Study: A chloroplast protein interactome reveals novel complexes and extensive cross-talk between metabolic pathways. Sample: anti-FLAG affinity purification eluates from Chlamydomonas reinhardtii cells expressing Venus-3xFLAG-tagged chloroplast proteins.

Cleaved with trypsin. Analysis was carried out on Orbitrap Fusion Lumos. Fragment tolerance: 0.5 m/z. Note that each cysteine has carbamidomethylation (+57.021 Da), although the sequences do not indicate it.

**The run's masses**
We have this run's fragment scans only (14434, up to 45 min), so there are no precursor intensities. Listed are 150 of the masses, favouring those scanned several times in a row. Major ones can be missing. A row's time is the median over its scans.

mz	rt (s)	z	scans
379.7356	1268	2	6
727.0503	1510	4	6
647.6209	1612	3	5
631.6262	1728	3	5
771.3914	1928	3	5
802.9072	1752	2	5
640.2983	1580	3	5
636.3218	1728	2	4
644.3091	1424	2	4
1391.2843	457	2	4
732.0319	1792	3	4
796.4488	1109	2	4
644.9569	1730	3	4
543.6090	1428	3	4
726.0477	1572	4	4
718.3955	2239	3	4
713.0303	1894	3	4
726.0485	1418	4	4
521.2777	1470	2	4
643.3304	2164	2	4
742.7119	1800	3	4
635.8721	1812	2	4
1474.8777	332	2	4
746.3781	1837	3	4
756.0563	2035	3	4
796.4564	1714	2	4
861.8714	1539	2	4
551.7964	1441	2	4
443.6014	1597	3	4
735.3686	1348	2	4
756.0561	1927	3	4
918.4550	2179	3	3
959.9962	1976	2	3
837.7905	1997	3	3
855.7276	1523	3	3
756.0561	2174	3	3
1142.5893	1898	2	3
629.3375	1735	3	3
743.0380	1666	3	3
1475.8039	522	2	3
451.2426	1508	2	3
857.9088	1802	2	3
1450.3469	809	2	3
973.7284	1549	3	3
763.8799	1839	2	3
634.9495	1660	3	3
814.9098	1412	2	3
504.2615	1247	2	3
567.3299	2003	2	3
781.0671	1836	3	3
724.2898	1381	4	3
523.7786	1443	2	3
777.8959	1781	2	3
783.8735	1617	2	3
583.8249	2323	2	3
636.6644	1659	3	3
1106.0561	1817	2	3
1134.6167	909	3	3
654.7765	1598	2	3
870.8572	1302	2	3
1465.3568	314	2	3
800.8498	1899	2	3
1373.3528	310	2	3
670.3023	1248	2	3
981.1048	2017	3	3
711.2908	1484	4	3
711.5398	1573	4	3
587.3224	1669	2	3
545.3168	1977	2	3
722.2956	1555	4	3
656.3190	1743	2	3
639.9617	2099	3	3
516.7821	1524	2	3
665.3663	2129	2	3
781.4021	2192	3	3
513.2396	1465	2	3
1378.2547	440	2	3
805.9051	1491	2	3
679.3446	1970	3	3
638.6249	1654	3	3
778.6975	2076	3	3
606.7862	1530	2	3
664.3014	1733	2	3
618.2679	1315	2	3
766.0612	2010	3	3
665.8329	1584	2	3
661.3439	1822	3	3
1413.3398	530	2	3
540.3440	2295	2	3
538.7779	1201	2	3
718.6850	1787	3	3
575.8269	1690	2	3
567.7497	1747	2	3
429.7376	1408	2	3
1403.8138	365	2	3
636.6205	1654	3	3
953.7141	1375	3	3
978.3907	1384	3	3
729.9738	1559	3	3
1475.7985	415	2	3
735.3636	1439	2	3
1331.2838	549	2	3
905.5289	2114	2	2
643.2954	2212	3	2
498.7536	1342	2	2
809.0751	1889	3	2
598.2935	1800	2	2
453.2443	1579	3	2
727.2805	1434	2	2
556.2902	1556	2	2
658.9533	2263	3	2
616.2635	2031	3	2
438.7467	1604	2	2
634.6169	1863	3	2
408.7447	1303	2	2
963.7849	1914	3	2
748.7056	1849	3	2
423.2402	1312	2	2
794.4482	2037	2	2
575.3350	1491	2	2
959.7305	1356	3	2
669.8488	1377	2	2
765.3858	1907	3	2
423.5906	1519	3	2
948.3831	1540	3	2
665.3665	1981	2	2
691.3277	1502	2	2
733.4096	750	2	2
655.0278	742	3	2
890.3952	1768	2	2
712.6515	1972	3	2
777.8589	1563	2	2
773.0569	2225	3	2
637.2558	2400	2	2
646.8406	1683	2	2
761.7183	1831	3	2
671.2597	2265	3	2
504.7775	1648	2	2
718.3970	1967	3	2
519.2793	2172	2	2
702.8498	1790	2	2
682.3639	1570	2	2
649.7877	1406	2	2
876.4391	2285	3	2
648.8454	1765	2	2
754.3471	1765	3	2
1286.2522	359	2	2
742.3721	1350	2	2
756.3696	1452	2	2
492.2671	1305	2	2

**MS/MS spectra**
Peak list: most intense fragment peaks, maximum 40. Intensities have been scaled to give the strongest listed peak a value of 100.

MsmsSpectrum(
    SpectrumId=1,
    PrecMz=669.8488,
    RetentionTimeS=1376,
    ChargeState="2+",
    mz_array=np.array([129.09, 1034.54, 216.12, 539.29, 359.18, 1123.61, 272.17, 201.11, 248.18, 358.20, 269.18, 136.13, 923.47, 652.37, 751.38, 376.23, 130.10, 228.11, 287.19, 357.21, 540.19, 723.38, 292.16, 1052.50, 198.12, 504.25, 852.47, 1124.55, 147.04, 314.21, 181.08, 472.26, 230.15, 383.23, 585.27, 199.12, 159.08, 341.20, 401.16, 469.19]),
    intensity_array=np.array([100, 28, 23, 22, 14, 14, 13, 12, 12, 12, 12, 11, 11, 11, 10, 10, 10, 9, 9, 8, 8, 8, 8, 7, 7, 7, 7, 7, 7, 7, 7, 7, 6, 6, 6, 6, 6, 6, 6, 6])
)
What each peak is:
mz,ion
147.04,y1
248.18,y2
376.23,y3
539.29,y4
652.37,y5
723.38,y6
852.47,y7
923.47,y8
1052.50,y9
1123.61,y10
216.12,b2
287.19,b3
129.09,y1-H2O
230.15,y2-H2O
358.20,y3-H2O
359.18,y3-NH3
1034.54,y9-H2O
198.12,b2-H2O
269.18,b3-H2O
469.19,b5-H2O
136.13,immonium Y
540.19,y4 isotope
1124.55,y10 isotope
Suggested sequence: SKAEAEALYQTK
Confidence in the match: 99%
Runners-up: none

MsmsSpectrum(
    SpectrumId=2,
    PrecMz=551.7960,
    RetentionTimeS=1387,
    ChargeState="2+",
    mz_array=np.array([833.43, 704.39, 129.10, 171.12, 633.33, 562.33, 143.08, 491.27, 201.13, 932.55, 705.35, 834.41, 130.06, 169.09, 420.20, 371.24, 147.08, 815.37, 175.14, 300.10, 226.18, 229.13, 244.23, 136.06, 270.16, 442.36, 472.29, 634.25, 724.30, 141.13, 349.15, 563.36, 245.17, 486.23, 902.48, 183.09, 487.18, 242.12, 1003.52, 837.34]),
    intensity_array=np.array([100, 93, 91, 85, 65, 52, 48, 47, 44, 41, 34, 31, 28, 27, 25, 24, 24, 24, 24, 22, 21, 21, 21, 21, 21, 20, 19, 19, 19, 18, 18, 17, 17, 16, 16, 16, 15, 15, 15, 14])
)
What each peak is:
mz,ion
175.14,y1
349.15,y3
420.20,y4
491.27,y5
562.33,y6
633.33,y7
704.39,y8
833.43,y9
932.55,y10
1003.52,y11
171.12,b2
270.16,b3
244.23,y2-H2O
815.37,y9-H2O
143.08,a2
242.12,a3
371.24,a4
442.36,a5
563.36,y6 isotope
634.25,y7 isotope
705.35,y8 isotope
834.41,y9 isotope
Suggested sequence: VAVEAAAAASSR
Confidence in the match: 99%
Runners-up: none

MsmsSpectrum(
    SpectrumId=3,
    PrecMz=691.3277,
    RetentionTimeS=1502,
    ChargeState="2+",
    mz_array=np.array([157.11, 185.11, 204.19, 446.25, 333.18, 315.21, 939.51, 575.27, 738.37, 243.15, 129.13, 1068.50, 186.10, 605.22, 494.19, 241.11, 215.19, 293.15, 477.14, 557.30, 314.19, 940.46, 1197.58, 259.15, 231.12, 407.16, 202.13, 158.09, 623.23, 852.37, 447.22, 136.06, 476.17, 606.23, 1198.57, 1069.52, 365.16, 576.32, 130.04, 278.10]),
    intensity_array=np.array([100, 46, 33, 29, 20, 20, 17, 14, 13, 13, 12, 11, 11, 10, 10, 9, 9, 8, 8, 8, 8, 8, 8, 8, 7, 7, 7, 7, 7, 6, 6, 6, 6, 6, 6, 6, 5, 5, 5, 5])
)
What each peak is:
mz,ion
204.19,y2
333.18,y3
446.25,y4
575.27,y5
738.37,y6
852.37,y7
939.51,y8
1068.50,y9
1197.58,y10
185.11,b2
314.19,b3
129.13,y1-H2O
315.21,y3-H2O
557.30,y5-H2O
157.11,a2
136.06,immonium Y
447.22,y4 isotope
576.32,y5 isotope
940.46,y8 isotope
1069.52,y9 isotope
1198.57,y10 isotope
Suggested sequence: ALEESNYELEGK
Confidence in the match: 99%
Runners-up: none

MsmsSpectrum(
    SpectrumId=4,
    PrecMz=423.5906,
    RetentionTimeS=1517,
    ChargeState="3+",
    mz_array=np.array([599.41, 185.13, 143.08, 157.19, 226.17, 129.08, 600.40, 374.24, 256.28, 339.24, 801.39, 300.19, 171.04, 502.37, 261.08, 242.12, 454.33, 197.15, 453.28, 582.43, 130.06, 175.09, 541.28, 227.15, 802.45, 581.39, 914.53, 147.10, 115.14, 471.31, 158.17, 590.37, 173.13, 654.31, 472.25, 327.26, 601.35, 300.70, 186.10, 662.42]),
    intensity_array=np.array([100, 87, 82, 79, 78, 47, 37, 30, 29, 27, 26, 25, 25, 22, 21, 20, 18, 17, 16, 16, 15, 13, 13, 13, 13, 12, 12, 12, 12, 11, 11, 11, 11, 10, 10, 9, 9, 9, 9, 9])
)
What each peak is:
mz,ion
147.10,y1
261.08,y2
374.24,y3
502.37,y4
599.41,y5
801.39,y7
914.53,y8
185.13,b2
256.28,b3
129.08,y1-H2O
581.39,y5-H2O
157.19,a2
600.40,y5 isotope
802.45,y7 isotope
Suggested sequence: LAAVISDPKLNK
Confidence in the match: 99%
Runners-up: none

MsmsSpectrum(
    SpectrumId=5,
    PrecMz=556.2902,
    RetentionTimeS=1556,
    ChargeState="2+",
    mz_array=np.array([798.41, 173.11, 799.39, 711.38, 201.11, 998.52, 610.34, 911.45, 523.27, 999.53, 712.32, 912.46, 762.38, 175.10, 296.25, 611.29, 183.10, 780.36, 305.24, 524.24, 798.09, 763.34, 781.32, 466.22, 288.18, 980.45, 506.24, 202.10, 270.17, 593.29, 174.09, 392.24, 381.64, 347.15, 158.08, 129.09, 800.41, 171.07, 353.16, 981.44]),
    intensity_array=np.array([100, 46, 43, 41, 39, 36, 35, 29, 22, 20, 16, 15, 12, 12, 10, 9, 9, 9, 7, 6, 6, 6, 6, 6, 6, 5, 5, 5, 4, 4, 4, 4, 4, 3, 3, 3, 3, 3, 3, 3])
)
What each peak is:
mz,ion
175.10,y1
466.22,y4
523.27,y5
610.34,y6
711.38,y7
798.41,y8
911.45,y9
998.52,y10
201.11,b2
158.08,y1-NH3
305.24,y2-NH3
392.24,y3-NH3
506.24,y5-NH3
593.29,y6-NH3
347.15,y7-H2O++
780.36,y8-H2O
980.45,y10-H2O
183.10,b2-H2O
296.25,b3-H2O
173.11,a2
762.38,a9
524.24,y5 isotope
611.29,y6 isotope
712.32,y7 isotope
799.39,y8 isotope
912.46,y9 isotope
999.53,y10 isotope
Suggested sequence: ISISTSGGSFR
Confidence in the match: 99%
Runners-up: none

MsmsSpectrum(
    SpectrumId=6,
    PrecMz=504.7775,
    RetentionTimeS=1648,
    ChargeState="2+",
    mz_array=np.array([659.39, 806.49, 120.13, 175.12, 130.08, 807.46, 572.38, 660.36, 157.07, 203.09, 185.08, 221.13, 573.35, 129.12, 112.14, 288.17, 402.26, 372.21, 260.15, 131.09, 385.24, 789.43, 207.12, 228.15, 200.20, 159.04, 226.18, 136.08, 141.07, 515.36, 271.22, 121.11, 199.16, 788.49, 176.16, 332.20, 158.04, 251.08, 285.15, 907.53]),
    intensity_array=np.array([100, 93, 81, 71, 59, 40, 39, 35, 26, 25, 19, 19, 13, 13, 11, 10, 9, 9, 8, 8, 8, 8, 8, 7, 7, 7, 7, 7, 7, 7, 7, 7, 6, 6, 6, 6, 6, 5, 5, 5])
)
What each peak is:
mz,ion
288.17,y2
402.26,y3
515.36,y4
572.38,y5
659.39,y6
806.49,y7
907.53,y8
203.09,b2
157.07,y1-H2O
271.22,y2-NH3
385.24,y3-NH3
788.49,y7-H2O
789.43,y7-NH3
185.08,b2-H2O
332.20,b3-H2O
175.12,y1 or a2
120.13,immonium F
573.35,y5 isotope
660.36,y6 isotope
807.46,y7 isotope
Suggested sequence: TTFSGLNIR
Confidence in the match: 99%
Runners-up: none

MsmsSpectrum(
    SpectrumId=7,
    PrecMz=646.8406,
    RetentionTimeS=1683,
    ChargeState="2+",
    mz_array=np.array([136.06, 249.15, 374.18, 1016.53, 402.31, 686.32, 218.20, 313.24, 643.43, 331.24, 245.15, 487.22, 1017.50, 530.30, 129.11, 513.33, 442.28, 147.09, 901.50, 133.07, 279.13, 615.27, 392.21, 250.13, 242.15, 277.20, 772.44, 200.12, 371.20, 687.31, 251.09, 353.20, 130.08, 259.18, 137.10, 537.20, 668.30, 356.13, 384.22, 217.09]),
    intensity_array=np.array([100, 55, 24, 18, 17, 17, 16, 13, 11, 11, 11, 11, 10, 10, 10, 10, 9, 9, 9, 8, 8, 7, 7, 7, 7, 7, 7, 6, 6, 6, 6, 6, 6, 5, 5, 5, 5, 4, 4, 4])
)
What each peak is:
mz,ion
147.09,y1
218.20,y2
331.24,y3
402.31,y4
530.30,y5
643.43,y6
772.44,y7
901.50,y8
1016.53,y9
277.20,b2
392.21,b3
129.11,y1-H2O
200.12,y2-H2O
313.24,y3-H2O
384.22,y4-H2O
513.33,y5-NH3
442.28,y8-H2O++
259.18,b2-H2O
374.18,b3-H2O
249.15,a2
136.06,immonium Y
1017.50,y9 isotope
Suggested sequence: LYDEELQAIAK
Confidence in the match: 99%
Runners-up: none

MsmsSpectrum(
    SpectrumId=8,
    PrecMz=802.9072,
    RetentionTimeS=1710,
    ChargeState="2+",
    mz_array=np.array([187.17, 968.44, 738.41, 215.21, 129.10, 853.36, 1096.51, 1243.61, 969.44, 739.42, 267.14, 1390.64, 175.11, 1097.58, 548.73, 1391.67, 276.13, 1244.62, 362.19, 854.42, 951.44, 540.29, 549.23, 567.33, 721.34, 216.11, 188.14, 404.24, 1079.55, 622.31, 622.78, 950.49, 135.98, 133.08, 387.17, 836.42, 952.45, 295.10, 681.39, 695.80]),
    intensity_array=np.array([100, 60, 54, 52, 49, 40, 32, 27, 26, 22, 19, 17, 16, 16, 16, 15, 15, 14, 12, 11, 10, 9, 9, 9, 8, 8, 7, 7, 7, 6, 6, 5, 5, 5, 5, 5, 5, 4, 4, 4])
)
What each peak is:
mz,ion
175.11,y1
276.13,y2
404.24,y3
567.33,y4
681.39,y5
738.41,y6
853.36,y7
968.44,y8
1096.51,y9
548.73,y9++
1243.61,y10
622.31,y10++
1390.64,y11
695.80,y11++
215.21,b2
362.19,b3
387.17,y3-NH3
721.34,y6-NH3
836.42,y7-NH3
950.49,y8-H2O
951.44,y8-NH3
1079.55,y9-NH3
187.17,a2
135.98,immonium Y
739.42,y6 isotope
854.42,y7 isotope
952.45,y8-NH3 isotope
969.44,y8 isotope
1097.58,y9 isotope
1244.62,y10 isotope
1391.67,y11 isotope
Suggested sequence: TIFFKDDGNYKTR
Confidence in the match: 99%
Runners-up: none

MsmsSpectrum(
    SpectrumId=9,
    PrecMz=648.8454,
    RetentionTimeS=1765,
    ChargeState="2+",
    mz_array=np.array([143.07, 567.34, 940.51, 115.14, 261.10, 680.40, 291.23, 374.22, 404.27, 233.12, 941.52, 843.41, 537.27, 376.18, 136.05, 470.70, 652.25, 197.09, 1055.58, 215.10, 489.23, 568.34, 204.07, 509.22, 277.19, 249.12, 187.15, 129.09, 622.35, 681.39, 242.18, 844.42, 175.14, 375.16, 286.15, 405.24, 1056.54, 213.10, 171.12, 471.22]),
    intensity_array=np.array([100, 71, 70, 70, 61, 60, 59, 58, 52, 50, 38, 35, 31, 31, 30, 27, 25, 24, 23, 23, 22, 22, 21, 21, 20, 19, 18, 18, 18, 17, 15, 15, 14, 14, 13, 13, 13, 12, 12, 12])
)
What each peak is:
mz,ion
204.07,y2
291.23,y3
404.27,y4
567.34,y5
680.40,y6
843.41,y7
940.51,y8
470.70,y8++
1055.58,y9
143.07,b2
242.18,b3
129.09,y1-H2O
187.15,y2-NH3
115.14,a2
136.05,immonium Y
405.24,y4 isotope
568.34,y5 isotope
681.39,y6 isotope
844.42,y7 isotope
941.52,y8 isotope
1056.54,y9 isotope
Suggested sequence: AAVDPYLYLSGK
Confidence in the match: 99%
Runners-up: none

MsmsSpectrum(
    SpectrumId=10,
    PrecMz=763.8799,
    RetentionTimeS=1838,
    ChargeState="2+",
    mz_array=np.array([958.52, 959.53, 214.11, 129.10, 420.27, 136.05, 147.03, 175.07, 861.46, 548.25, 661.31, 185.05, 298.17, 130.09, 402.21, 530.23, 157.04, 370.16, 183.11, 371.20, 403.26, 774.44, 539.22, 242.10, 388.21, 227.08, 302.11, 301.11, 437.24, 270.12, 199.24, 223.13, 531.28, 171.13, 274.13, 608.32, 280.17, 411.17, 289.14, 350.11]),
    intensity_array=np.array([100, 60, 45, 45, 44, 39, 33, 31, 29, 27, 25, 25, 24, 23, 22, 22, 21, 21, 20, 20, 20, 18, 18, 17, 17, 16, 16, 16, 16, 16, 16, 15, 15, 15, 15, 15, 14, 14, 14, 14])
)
What each peak is:
mz,ion
420.27,y3
548.25,y4
661.31,y5
774.44,y6
861.46,y7
958.52,y8
175.07,b2
129.10,y1-H2O
242.10,y2-H2O
402.21,y3-H2O
530.23,y4-H2O
157.04,b2-H2O
214.11,b3-H2O
301.11,b4-H2O
302.11,b4-NH3
388.21,b5-H2O
147.03,a2 or y1
136.05,immonium Y
959.53,y8 isotope
Suggested sequence: SSGSSYPSLLQCLK
Confidence in the match: 99%
Runners-up: none

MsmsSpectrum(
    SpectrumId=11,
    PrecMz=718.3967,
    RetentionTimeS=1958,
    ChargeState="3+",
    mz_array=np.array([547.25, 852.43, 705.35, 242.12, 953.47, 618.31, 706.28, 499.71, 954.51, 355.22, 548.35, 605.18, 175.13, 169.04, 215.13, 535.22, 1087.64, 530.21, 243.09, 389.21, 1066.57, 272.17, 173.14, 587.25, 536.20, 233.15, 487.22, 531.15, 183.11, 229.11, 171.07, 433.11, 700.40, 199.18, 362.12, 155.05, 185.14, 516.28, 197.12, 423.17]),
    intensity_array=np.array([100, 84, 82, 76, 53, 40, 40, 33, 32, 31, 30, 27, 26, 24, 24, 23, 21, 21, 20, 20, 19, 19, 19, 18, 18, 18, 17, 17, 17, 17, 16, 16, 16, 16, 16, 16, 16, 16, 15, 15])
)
What each peak is:
mz,ion
175.13,y1
547.25,y5
618.31,y6
705.35,y7
852.43,y8
953.47,y9
1066.57,y10
242.12,b2
355.22,b3
1087.64,b10
215.13,y2-NH3
362.12,y3-NH3
433.11,y4-NH3
530.21,y5-NH3
548.35,y5 isotope
706.28,y7 isotope
954.51,y9 isotope
Suggested sequence: LQIKPYTATALTFSAPAFGR
Confidence in the match: 99%
Runners-up: none

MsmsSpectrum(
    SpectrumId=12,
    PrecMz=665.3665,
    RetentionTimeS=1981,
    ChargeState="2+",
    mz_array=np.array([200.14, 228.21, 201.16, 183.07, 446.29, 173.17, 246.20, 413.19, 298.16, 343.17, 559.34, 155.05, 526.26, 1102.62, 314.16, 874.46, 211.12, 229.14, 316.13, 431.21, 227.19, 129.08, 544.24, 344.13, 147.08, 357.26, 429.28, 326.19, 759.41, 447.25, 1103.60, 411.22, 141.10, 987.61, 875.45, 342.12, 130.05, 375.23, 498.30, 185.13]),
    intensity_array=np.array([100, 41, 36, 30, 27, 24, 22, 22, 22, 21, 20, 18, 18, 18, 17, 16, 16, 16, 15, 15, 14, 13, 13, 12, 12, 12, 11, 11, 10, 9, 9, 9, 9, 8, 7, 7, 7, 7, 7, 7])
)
What each peak is:
mz,ion
147.08,y1
246.20,y2
375.23,y3
446.29,y4
559.34,y5
759.41,y7
874.46,y8
987.61,y9
1102.62,y10
343.17,b3
129.08,y1-H2O
357.26,y3-H2O
429.28,y4-NH3
211.12,b2-NH3
326.19,b3-NH3
200.14,a2
228.21,b2 or y2-H2O
447.25,y4 isotope
875.45,y8 isotope
1103.60,y10 isotope
Suggested sequence: NLDLDSIIAEVK
Confidence in the match: 99%
Runners-up: none

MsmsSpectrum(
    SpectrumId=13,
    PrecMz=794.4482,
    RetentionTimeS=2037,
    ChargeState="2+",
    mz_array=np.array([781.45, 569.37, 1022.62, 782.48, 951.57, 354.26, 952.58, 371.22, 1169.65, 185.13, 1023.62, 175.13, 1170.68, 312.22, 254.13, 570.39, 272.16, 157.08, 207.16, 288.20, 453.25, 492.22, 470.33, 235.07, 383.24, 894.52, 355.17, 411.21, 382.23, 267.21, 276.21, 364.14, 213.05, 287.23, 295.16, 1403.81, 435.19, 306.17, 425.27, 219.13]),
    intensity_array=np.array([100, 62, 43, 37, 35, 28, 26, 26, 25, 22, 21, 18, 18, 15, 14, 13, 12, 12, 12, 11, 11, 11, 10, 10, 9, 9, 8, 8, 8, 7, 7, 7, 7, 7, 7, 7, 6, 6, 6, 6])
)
What each peak is:
mz,ion
175.13,y1
371.22,y3
470.33,y4
569.37,y5
781.45,y7
894.52,y8
951.57,y9
1022.62,y10
1169.65,y11
1403.81,y13
185.13,b2
272.16,b3
354.26,y3-NH3
453.25,y4-NH3
382.23,y7-H2O++
254.13,b3-H2O
157.08,y1-H2O or a2
355.17,y3-NH3 isotope
570.39,y5 isotope
782.48,y7 isotope
952.58,y9 isotope
1023.62,y10 isotope
1170.68,y11 isotope
Suggested sequence: IASFFAGIPDVVPVR
Confidence in the match: 99%
Runners-up: none

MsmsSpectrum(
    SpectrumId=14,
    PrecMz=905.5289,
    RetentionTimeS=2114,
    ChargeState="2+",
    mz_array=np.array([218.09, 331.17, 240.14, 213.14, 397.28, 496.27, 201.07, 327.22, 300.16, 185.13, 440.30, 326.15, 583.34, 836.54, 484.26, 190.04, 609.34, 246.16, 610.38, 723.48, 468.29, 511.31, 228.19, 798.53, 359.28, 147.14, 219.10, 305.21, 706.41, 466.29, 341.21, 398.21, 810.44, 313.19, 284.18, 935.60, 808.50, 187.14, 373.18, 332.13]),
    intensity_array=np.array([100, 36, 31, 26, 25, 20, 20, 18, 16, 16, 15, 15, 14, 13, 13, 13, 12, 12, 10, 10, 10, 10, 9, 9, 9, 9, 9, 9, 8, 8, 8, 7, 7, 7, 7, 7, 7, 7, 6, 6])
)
What each peak is:
mz,ion
147.14,y1
246.16,y2
359.28,y3
798.53,y7
218.09,b2
331.17,b3
228.19,y2-H2O
341.21,y3-H2O
440.30,y4-H2O
201.07,b2-NH3
313.19,b3-H2O
190.04,a2
Suggested sequence: GCIVSPDLAVLNLVIVK
Confidence in the match: 90%
Runners-up: none

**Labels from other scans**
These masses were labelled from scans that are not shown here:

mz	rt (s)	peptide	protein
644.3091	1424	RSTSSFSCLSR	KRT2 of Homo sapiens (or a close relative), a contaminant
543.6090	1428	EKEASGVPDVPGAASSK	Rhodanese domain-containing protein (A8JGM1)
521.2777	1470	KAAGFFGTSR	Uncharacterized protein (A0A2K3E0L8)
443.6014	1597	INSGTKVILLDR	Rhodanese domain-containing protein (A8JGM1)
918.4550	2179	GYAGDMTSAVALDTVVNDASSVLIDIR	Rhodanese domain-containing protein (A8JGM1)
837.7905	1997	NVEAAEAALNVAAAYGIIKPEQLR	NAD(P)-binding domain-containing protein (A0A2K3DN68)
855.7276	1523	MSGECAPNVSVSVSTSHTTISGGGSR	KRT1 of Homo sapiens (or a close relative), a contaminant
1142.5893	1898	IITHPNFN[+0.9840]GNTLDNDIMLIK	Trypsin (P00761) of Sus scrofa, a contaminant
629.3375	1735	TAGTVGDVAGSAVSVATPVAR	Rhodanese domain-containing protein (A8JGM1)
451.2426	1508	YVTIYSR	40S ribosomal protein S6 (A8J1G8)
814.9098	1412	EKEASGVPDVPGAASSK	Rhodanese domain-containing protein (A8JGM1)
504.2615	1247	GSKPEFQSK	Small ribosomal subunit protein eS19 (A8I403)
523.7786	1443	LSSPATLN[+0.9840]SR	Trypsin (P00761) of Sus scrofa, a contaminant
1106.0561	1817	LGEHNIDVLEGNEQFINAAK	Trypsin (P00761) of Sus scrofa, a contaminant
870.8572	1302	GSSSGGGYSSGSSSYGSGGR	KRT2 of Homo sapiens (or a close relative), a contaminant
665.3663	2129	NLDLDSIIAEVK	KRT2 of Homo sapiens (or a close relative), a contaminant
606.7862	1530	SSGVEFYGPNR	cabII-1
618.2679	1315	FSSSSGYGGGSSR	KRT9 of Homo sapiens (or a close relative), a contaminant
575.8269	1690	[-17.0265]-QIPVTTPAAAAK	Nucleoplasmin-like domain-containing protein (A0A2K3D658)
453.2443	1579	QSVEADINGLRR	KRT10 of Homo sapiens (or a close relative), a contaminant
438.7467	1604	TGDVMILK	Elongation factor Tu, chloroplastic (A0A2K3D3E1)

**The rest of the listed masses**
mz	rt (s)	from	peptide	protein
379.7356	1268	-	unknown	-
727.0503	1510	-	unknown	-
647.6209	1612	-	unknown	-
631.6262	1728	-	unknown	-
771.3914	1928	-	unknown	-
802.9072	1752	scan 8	TIFFKDDGNYKTR	GFP
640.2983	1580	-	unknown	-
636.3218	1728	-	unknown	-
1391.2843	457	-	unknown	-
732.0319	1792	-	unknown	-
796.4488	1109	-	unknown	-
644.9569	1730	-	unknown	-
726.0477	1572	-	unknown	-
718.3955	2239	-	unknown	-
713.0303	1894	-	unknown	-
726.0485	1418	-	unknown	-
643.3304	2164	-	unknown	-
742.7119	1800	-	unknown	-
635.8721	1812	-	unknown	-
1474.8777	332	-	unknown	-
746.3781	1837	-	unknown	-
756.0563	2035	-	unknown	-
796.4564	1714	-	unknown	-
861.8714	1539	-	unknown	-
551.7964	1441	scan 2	VAVEAAAAASSR	Midasin (A0A2K3DWG3)
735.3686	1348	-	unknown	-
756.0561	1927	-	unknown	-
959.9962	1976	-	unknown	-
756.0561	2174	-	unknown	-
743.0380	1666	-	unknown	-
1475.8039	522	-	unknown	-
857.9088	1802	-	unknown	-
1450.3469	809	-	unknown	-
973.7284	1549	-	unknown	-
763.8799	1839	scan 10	SSGSSYPSLLQCLK	Trypsin (P00761) of Sus scrofa, a contaminant
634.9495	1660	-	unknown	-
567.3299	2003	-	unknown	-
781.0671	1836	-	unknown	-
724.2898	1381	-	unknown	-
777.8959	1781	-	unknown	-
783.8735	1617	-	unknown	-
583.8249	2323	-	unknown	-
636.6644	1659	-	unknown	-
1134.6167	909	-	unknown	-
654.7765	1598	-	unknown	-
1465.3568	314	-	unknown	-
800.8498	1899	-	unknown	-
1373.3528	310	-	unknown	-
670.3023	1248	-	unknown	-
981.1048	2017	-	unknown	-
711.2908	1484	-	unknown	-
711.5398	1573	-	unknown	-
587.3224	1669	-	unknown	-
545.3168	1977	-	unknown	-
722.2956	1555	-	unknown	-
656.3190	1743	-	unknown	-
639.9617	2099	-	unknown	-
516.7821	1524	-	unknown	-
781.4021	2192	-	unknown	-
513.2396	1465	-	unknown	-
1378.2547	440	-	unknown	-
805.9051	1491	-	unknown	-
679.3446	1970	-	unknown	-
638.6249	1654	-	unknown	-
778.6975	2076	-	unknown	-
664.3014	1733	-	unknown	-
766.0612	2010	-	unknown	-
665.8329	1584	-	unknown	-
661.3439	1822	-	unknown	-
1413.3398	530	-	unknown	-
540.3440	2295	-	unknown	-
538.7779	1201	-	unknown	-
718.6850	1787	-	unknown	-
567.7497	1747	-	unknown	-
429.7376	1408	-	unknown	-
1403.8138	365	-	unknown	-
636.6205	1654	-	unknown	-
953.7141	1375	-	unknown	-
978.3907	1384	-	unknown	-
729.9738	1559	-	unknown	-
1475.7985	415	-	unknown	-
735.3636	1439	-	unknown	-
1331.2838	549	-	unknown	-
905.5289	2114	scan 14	GCIVSPDLAVLNLVIVK	40S ribosomal protein S6 (A8J1G8)
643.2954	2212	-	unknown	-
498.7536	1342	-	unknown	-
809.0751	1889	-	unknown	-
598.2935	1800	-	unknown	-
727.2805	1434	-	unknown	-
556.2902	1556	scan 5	ISISTSGGSFR	KRT5 of Homo sapiens (or a close relative), a contaminant
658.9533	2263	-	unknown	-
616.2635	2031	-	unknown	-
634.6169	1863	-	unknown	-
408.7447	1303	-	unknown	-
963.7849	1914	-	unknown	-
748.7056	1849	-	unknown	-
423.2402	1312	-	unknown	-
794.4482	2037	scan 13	IASFFAGIPDVVPVR	acetyl-CoA C-acyltransferase (A8J6J6)
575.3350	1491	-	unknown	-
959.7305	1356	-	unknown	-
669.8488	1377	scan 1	SKAEAEALYQTK	-
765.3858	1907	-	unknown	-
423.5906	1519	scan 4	LAAVISDPKLNK	PORA
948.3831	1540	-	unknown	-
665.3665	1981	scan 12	NLDLDSIIAEVK	KRT2 of Homo sapiens (or a close relative), a contaminant
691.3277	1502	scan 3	ALEESNYELEGK	KRT10 of Homo sapiens (or a close relative), a contaminant
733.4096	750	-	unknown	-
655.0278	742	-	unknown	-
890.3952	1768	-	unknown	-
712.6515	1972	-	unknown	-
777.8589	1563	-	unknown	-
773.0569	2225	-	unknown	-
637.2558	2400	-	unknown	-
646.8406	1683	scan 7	LYDEELQAIAK	PETH
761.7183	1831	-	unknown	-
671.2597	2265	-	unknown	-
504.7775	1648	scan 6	TTFSGLNIR	FAS1 domain-containing protein (A0A2K3DDA0)
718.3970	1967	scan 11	LQIKPYTATALTFSAPAFGR	Rhodanese domain-containing protein (A8JGM1)
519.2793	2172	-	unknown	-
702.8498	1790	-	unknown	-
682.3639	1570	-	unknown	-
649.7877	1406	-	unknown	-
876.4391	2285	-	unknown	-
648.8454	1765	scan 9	AAVDPYLYLSGK	Pherophorin domain-containing protein (A0A2K3DMI5)
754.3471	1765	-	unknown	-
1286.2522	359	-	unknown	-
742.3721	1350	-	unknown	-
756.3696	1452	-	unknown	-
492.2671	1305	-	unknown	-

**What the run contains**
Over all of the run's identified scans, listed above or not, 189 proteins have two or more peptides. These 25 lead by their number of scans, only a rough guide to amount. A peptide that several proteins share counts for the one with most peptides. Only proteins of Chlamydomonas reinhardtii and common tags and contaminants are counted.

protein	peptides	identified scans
Glutamine synthetase, chloroplastic (GLN2, Q42689)	29	154
Rhodanese domain-containing protein (CHLRE_12g497300v5, A8JGM1)	36	132
Trypsin (P00761, Sus scrofa), a common contaminant	12	113
Keratin, type II cytoskeletal 1 (KRT1, P04264, Homo sapiens), a common contaminant	39	79
Keratin, type I cytoskeletal 10 (KRT10, P13645, Homo sapiens), a common contaminant	37	70
Keratin, type II cytoskeletal 2 epidermal (KRT2, P35908, Homo sapiens), a common contaminant	43	69
Green fluorescent protein (GFP, P42212, Aequorea victoria)	12	68
Uncharacterized protein (CHLRE_02g081250v5, A0A2K3E0L8)	38	65
Nucleoplasmin-like domain-containing protein (CHLRE_12g551050v5, A0A2K3D658)	22	42
Keratin, type I cytoskeletal 9 (KRT9, P35527, Homo sapiens), a common contaminant	24	36
NAD(P)-binding domain-containing protein (CHLRE_06g269050v5, A0A2K3DN68)	26	35
Plastid lipid-associated protein/fibrillin conserved domain-containing protein (CHLRE_07g325736v5, A0A2K3DJF7)	21	33
SAP domain-containing protein (CHLRE_15g635650v5, A0A0M5MUP5)	21	22
Elongation factor Tu, chloroplastic (CHLRE_12g498600v5, A0A2K3D3E1)	16	22
Uncharacterized protein (CHLRE_12g534450v5, A8IVP1)	11	22
Pherophorin domain-containing protein (CHLRE_06g258800v5, A0A2K3DMI5)	18	21
Glyceraldehyde-3-phosphate dehydrogenase A, chloroplastic (GAPA, P50362)	12	20
Low-CO2 inducible protein LCIC (LciC, Q75NZ1)	13	17
Adenosylhomocysteinase (CHLRE_03g204250v5, A8IXE0)	16	16
Keratin, type II cytoskeletal 5 (KRT5, P13647, Homo sapiens), a common contaminant	12	16
Large ribosomal subunit protein uL4 C-terminal domain-containing protein (CHLRE_09g397697v5, A8J0I0)	13	15
Fructose-bisphosphate aldolase 1, chloroplastic (ALDCHL, Q42690)	12	15
LciB (Pmp1, Q0ZAI6)	10	15
40S ribosomal protein S6 (CHLRE_09g400650v5, A8J1G8)	10	15
Small ribosomal subunit protein eS1 (CHLREDRAFT_168484, A8HS48)	11	12